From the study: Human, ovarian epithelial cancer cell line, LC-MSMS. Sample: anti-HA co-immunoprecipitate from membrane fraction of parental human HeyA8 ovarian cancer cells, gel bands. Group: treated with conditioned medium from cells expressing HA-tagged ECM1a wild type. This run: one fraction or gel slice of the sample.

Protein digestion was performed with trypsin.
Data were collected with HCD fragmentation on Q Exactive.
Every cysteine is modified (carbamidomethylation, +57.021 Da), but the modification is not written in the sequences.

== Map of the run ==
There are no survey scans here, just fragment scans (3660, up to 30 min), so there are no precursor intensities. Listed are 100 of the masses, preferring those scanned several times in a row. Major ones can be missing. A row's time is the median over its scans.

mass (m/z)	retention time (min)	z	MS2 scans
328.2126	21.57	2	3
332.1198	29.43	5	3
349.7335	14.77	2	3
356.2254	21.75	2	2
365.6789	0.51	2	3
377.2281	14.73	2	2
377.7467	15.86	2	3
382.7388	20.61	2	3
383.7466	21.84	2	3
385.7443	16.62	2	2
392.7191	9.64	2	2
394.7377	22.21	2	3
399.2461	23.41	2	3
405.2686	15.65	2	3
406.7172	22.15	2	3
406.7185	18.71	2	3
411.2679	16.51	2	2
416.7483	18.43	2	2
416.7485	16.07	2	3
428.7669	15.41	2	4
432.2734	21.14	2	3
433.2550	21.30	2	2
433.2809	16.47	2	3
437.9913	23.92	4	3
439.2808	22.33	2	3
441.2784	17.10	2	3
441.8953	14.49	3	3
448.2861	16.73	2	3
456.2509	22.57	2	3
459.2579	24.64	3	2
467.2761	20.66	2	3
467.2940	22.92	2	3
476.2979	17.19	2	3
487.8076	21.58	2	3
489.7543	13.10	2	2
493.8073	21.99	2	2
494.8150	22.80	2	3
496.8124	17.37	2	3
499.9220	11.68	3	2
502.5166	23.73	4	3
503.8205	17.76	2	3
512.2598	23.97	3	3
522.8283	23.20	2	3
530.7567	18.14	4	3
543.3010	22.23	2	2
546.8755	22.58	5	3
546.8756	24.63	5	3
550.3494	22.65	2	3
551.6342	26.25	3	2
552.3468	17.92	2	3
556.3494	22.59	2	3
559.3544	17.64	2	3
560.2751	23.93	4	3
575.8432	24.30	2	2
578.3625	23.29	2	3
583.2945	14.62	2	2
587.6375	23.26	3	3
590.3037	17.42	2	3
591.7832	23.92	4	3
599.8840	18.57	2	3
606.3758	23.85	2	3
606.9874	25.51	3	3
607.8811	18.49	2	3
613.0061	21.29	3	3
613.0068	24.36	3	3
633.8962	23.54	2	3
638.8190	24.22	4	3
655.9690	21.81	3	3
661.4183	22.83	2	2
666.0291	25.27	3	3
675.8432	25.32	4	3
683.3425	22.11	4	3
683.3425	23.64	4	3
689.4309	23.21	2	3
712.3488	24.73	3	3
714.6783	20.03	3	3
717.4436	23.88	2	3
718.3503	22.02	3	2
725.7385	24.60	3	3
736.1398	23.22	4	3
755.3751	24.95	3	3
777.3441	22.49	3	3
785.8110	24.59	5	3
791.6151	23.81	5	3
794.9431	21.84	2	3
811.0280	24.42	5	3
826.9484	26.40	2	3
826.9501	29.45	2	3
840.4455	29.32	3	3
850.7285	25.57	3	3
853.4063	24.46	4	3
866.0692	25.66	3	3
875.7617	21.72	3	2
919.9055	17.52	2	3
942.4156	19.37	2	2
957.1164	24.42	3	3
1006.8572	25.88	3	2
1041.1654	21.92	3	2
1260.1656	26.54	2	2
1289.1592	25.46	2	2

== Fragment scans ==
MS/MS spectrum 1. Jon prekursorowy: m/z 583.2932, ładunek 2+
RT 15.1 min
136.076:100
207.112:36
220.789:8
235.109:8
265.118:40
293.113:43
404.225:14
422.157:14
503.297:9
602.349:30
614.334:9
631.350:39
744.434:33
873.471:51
Possible sequences:
1. YEELQVTAGR [secure, 99%]
From: Keratin, type II cytoskeletal 6A (KRT6A, P02538) (or a close relative), a common contaminant
Identified fragments: imm(Y) = 136.076, a2 = 265.118, b2 = 293.113, y4 = 404.225, b3 = 422.157, y5 = 503.297, y6-NH3 = 614.334, y6 = 631.350, y7 = 744.434, y8 = 873.471

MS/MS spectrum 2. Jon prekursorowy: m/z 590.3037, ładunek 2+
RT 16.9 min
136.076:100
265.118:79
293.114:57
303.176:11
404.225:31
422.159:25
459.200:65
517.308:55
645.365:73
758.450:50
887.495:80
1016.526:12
Possible sequences:
1. YEELQITAGR [secure, 99%]
From: Keratin, type II cytoskeletal 1 (KRT1, P04264) (or a close relative), a common contaminant
Identified fragments: imm(Y) = 136.076, a2 = 265.118, b2 = 293.114, y3 = 303.176, y4 = 404.225, b3 = 422.159, y5 = 517.308, y6 = 645.365, y7 = 758.450, y8 = 887.495, y9 = 1016.526

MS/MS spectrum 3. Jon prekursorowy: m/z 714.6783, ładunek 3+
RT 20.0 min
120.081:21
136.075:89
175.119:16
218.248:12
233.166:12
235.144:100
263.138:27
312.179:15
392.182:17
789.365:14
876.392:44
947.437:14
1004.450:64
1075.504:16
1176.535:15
Possible sequences:
1. YVELFLNSTAGASGGAYEHR [secure, 99%]
From: Heterogeneous nuclear ribonucleoprotein H (HNRNPH1, P31943)
Identified fragments: imm(F) = 120.081, imm(Y) = 136.075, y1 = 175.119, a2 = 235.144, b2 = 263.138, y2 = 312.179, b3 = 392.182, y7 = 789.365, y8 = 876.392, y9 = 947.437, y10 = 1004.450, y11 = 1075.504, y12 = 1176.535

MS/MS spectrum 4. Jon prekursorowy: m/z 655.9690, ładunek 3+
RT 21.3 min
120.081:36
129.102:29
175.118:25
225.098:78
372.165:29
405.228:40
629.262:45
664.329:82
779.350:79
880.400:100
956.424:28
Possible sequences:
1. SHFEQWGTLTDCVVMR [secure, 99%]
From: Heterogeneous nuclear ribonucleoprotein A1 (HNRNPA1, P09651) (or a close relative)
Identified fragments: imm(F) = 120.081, y1 = 175.118, b2 = 225.098, b3 = 372.165, y3 = 405.228, b5 = 629.262, y5 = 664.329, y6 = 779.350, y7 = 880.400

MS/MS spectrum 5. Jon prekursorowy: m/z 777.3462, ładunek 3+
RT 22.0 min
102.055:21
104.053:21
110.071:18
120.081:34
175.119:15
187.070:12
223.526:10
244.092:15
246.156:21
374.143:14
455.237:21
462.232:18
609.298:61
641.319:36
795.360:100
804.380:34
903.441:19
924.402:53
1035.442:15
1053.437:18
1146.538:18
Possible sequences:
1. AFVHWYVGEGMEEGEFSEAR [secure, 99%]
From: Tubulin alpha-1A chain (TUBA1A, Q71U36) (or a close relative)
Identified fragments: imm(E) = 102.055, imm(M) = 104.053, imm(H) = 110.071, imm(F) = 120.081, y1 = 175.119, GE internal = 187.070, GEG internal = 244.092, y2 = 246.156, b4 = 455.237, y4 = 462.232, y5 = 609.298, b5 = 641.319, y7 = 795.360, b6 = 804.380, b7 = 903.441, y8 = 924.402, y9-H2O = 1035.442, y9 = 1053.437, b10 = 1146.538

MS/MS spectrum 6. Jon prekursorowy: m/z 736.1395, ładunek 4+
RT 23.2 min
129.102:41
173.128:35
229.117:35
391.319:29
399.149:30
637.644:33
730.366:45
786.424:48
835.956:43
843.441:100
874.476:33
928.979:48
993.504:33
Possible sequences:
1. IKEETEIIEGEVVEIQIDRPATGTGSK [probable, 90%]
From: RuvB-like 2 (RUVBL2, Q9Y230)
Identified fragments: y1-H2O = 129.102, EV internal = 229.117, b6 = 730.366, y15²⁺ = 786.424, y16²⁺ = 835.956, b7 = 843.441, y9 = 874.476, y18²⁺ = 928.979, y19²⁺ = 993.504

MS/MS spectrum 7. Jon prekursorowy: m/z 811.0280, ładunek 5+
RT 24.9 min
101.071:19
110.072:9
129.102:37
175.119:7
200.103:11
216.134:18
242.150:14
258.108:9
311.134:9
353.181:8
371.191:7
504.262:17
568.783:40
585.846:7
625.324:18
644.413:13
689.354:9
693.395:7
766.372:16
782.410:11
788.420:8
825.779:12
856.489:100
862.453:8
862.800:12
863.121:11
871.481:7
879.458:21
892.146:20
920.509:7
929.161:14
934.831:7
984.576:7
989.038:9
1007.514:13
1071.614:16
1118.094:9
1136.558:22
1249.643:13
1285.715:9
Possible sequences:
1. KLHEEEIQELQAQIQEQHVQIDVDVSKPDLTAALR [probable, 90%]
From: Vimentin (VIM, P08670)
Identified fragments: imm(Q) = 101.071, imm(H) = 110.072, y1 = 175.119, QA internal = 200.103, SK internal = 216.134, IQ internal = 242.150, QE internal = 258.108, EIQ-H2O internal = 353.181, EIQ internal = 371.191, b8²⁺ = 504.262, b9²⁺ = 568.783, y11²⁺ = 585.846, b10²⁺ = 625.324, y6 = 644.413, b11²⁺ = 689.354, b6 = 766.372, y22³⁺ = 825.779, y8 = 856.489, b7 = 879.458, y24³⁺ = 892.146, y17²⁺ = 920.509, y25³⁺ = 934.831, y9 = 984.576, y18²⁺ = 989.038, b8 = 1007.514, y10 = 1071.614, b9 = 1136.558, b10 = 1249.643, y12 = 1285.715

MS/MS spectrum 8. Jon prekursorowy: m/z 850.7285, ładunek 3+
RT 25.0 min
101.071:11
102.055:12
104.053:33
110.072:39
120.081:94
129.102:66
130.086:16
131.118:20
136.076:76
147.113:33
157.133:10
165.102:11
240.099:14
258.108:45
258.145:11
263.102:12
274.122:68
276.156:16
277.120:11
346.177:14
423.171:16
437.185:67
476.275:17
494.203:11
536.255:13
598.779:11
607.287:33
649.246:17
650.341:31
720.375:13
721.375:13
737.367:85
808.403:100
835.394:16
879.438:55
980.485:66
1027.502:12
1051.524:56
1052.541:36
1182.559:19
Possible sequences:
1. LCYVALDFEQEMATAASSSSLEK [secure, 99%]
From: Actin, cytoplasmic 2 (ACTG1, P63261) (or a close relative)
Identified fragments: imm(Q) = 101.071, imm(E) = 102.055, imm(M) = 104.053, imm(F) = 120.081, y1-H2O = 129.102, y1-NH3 = 130.086, imm(Y) = 136.076, y1 = 147.113, EQ-H2O internal = 240.099, EQ internal = 258.108, y2-H2O = 258.145, DF internal = 263.102, b2 = 274.122, y2 = 276.156, FE internal = 277.120, CYV internal = 423.171, b3 = 437.185, y4 = 476.275, CYVA internal = 494.203, b4 = 536.255, b5 = 607.287, y6 = 650.341, b6 = 720.375, y7 = 737.367, y8 = 808.403, b7 = 835.394, y9 = 879.438, y10 = 980.485, y11 = 1051.524, y12 = 1182.559

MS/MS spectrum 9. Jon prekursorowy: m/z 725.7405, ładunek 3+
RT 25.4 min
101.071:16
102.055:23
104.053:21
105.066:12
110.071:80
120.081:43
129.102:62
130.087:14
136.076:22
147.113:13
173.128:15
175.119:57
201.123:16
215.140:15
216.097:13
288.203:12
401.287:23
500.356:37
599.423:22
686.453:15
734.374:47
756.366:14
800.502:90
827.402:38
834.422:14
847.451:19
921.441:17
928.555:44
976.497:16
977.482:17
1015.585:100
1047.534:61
Possible sequences:
1. KFESEILEAISQNSVVIIR [secure, 99%]
From: ATP-dependent RNA helicase A (DHX9, Q08211)
Identified fragments: imm(Q) = 101.071, imm(E) = 102.055, imm(F) = 120.081, IS-CO internal = 173.128, y1 = 175.119, IS internal = 201.123, SQ internal = 216.097, y2 = 288.203, y3 = 401.287, y4 = 500.356, y5 = 599.423, y6 = 686.453, b6 = 734.374, y7 = 800.502, b7 = 847.451, y8 = 928.555, b8 = 976.497, y9 = 1015.585, b9 = 1047.534

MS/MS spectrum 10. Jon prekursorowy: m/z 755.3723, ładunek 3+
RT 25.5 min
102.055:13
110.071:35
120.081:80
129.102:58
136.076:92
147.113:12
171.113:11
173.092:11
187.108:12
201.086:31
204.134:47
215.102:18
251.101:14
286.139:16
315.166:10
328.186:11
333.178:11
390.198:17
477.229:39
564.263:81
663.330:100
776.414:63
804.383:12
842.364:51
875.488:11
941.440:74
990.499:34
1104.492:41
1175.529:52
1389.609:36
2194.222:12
Possible sequences:
1. AEFEVHEVYAVDVLVSSGEGK [secure, 99%]
From: Proliferation-associated protein 2G4 (PA2G4, Q9UQ80)
Identified fragments: imm(E) = 102.055, imm(H) = 110.071, imm(F) = 120.081, y1-H2O = 129.102, imm(Y) = 136.076, y1 = 147.113, AV internal = 171.113, a2 = 173.092, y2-NH3 = 187.108, b2 = 201.086, y2 = 204.134, VD internal = 215.102, AVD internal = 286.139, y3-H2O = 315.166, DVL internal = 328.186, y3 = 333.178, y4 = 390.198, y5 = 477.229, y6 = 564.263, y7 = 663.330, y8 = 776.414, b7 = 842.364, y9 = 875.488, b8 = 941.440, y10 = 990.499, b9 = 1104.492, b10 = 1175.529, b12 = 1389.609

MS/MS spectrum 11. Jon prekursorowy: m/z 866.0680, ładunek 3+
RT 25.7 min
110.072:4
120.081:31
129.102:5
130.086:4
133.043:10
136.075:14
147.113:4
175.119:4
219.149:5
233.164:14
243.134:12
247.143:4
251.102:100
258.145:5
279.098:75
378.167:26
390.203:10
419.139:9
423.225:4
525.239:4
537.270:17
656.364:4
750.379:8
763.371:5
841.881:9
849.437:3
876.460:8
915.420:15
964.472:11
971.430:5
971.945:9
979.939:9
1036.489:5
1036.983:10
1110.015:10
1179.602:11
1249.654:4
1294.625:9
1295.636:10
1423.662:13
Possible sequences:
1. DYVFIEFCVEDSKDVNVNFEK [secure, 99%]
From: Prostaglandin E synthase 3 (PTGES3, Q15185)
Identified fragments: imm(F) = 120.081, y1-H2O = 129.102, y1-NH3 = 130.086, imm(C(cam)) = 133.043, imm(Y) = 136.075, y1 = 147.113, VF-CO internal = 219.149, IE internal = 243.134, VF internal = 247.143, a2 = 251.102, y2-H2O = 258.145, b2 = 279.098, b3 = 378.167, FIE internal = 390.203, y3 = 423.225, b4 = 525.239, y4 = 537.270, y6 = 750.379, y14²⁺ = 841.881, y7 = 849.437, y15²⁺ = 915.420, y8 = 964.472, y16-NH3²⁺ = 971.430, b16-H2O²⁺ = 971.945, y16²⁺ = 979.939, y17²⁺ = 1036.489, y17²⁺ isotope = 1036.983, y18²⁺ = 1110.015, y10 = 1179.602, y11 = 1294.625, y11 isotope = 1295.636, y12 = 1423.662

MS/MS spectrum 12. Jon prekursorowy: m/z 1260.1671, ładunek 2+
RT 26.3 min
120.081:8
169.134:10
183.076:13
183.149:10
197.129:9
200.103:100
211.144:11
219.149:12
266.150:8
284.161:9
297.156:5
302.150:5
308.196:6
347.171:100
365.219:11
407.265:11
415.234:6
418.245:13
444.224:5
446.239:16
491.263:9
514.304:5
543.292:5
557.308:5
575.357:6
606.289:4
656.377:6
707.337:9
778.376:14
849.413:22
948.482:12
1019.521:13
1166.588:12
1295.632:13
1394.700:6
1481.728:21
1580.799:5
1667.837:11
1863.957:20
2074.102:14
Possible sequences:
1. AQFVPLPVSVSVEFAVAATDCIAK [secure, 99%]
From: Alpha-2-HS-glycoprotein (AHSG, P12763, Bos taurus), a common contaminant
Identified fragments: imm(F) = 120.081, VP-CO internal = 169.134, b2-NH3 = 183.076, PL-CO internal = 183.149, VP internal = 197.129, b2 = 200.103, PL internal = 211.144, PVS-H2O internal = 266.150, PVS internal = 284.161, PLP internal = 308.196, b3 = 347.171, VPLP internal = 407.265, a4 = 418.245, b4 = 446.239, y4 = 491.263, b5 = 543.292, y5 = 606.289, b6 = 656.377, y6 = 707.337, y7 = 778.376, y8 = 849.413, y9 = 948.482, y10 = 1019.521, y11 = 1166.588, y12 = 1295.632, y13 = 1394.700, y14 = 1481.728, y15 = 1580.799, y16 = 1667.837, y18 = 1863.957, y20 = 2074.102

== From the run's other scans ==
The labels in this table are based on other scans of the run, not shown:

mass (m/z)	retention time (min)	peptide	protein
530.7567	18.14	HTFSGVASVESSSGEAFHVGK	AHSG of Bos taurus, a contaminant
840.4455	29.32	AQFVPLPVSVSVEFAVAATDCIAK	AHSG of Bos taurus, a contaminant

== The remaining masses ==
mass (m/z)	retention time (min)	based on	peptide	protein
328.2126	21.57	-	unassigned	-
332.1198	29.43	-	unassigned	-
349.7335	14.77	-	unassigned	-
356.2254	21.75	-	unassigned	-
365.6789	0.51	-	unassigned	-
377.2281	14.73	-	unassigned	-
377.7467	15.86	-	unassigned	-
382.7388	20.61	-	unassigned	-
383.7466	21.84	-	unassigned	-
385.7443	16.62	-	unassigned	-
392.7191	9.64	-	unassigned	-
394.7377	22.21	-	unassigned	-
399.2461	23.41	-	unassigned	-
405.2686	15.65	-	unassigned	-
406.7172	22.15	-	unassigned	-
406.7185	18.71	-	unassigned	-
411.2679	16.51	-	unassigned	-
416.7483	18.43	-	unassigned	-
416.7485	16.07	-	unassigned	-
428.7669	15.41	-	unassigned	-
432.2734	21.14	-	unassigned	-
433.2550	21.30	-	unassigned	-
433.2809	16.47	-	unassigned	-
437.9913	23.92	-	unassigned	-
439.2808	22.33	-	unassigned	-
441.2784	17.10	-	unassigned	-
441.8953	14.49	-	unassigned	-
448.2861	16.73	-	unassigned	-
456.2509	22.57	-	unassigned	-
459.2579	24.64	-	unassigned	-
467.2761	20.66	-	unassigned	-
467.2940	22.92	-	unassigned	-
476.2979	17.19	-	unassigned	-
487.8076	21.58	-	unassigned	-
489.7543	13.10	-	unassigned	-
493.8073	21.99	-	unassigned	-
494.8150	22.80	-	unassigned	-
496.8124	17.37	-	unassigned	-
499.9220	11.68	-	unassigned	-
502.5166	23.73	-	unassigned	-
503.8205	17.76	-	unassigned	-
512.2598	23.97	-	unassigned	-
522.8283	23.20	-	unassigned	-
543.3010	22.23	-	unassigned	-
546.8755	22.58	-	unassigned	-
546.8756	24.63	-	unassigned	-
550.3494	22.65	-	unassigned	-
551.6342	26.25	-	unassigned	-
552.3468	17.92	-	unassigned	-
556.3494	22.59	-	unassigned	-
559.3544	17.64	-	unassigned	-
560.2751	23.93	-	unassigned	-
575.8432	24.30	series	probably an ethoxylated polymer, in a series 44.026 Da apart in neutral mass	-
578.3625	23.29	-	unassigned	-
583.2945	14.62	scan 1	YEELQVTAGR	KRT6A (or a close relative), a contaminant
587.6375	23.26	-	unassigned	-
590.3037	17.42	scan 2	YEELQITAGR	KRT1 (or a close relative), a contaminant
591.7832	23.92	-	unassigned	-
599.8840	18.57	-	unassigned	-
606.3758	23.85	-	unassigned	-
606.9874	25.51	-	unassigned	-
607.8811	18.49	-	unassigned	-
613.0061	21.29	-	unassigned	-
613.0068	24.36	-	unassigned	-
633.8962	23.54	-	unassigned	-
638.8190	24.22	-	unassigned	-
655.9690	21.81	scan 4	SHFEQWGTLTDCVVMR	HNRNPA1 (or a close relative)
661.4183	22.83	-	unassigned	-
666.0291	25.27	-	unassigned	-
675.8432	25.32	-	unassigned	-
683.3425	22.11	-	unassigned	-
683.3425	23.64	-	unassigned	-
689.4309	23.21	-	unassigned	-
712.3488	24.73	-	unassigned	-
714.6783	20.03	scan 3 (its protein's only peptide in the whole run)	YVELFLNSTAGASGGAYEHR	HNRNPH1 (rests on one peptide)
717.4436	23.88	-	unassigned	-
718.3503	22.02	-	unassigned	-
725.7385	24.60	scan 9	KFESEILEAISQNSVVIIR	DHX9
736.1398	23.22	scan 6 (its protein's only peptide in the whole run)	IKEETEIIEGEVVEIQIDRPATGTGSK	RUVBL2 (rests on one peptide)
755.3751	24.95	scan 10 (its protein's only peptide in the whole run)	AEFEVHEVYAVDVLVSSGEGK	PA2G4 (rests on one peptide)
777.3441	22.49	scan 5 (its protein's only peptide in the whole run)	AFVHWYVGEGMEEGEFSEAR	TUBA1A (or a close relative) (rests on one peptide)
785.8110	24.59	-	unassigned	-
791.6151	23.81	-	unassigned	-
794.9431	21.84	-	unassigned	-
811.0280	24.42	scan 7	KLHEEEIQELQAQIQEQHVQIDVDVSKPDLTAALR	VIM
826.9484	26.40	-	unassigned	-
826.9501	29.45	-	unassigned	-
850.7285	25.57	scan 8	LCYVALDFEQEMATAASSSSLEK	ACTG1 (or a close relative)
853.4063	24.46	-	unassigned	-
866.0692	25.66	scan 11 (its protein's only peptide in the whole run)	DYVFIEFCVEDSKDVNVNFEK	PTGES3 (rests on one peptide)
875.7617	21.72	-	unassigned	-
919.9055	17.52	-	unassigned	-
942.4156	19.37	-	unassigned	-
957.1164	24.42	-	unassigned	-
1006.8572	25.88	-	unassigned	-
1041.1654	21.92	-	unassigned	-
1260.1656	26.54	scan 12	AQFVPLPVSVSVEFAVAATDCIAK	AHSG of Bos taurus, a contaminant
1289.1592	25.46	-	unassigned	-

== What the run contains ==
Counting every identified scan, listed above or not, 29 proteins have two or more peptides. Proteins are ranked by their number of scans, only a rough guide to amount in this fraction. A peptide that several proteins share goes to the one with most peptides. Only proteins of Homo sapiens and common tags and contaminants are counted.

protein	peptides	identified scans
Alpha-2-HS-glycoprotein (AHSG, P12763, Bos taurus), a common contaminant	3	33
Elongation factor 1-alpha 1 (EEF1A1, P68104) (or a close relative)	2	31
Keratin, type II cytoskeletal 1 (KRT1, P04264), a common contaminant	19	24
Albumin (ALB, P02769, Bos taurus), a common contaminant	12	23
Trypsin (P00761, Sus scrofa), a common contaminant	9	23
Heat shock protein HSP 90-beta (HSP90AB1, P08238)	3	19
Keratin, type I cytoskeletal 9 (KRT9, P35527), a common contaminant	13	16
Keratin, type I cytoskeletal 10 (KRT10, P13645), a common contaminant	11	11
Keratin, type II cytoskeletal 6A (KRT6A, P02538), a common contaminant	10	10
Keratin, type I cytoskeletal 14 (KRT14, P02533), a common contaminant	9	9
Keratin, type II cytoskeletal 2 epidermal (KRT2, P35908), a common contaminant	7	7
Actin, cytoplasmic 2 (ACTG1, P63261) (or a close relative)	6	7
Transketolase (TKT, P29401)	3	6
Vimentin (VIM, P08670)	3	6
Keratin, type II cytoskeletal 5 (KRT5, P13647), a common contaminant	4	4
Elongation factor Tu, mitochondrial (TUFM, P49411)	4	4
Elongation factor 2 (EEF2, P13639)	3	4
60 kDa heat shock protein, mitochondrial (HSPD1, P10809)	2	4
ATP-dependent RNA helicase A (DHX9, Q08211)	3	3
Keratin, type I cytoskeletal 18 (KRT18, P05783)	3	3
Dermcidin (DCD, P81605), a common contaminant	3	3
Endoplasmin (HSP90B1, P14625)	2	3
Nucleophosmin (NPM1, P06748)	2	3
ADP/ATP translocase 2 (SLC25A5, P05141)	2	2
Heat shock cognate 71 kDa protein (HSPA8, P11142)	2	2
Keratin, type I cytoskeletal 16 (KRT16, P08779), a common contaminant	2	2
Alpha-enolase (ENO1, P06733)	2	2
Heterogeneous nuclear ribonucleoprotein A1 (HNRNPA1, P09651) (or a close relative)	2	2
Alpha-2-macroglobulin (A2M, Q7SIH1, Bos taurus), a common contaminant	2	2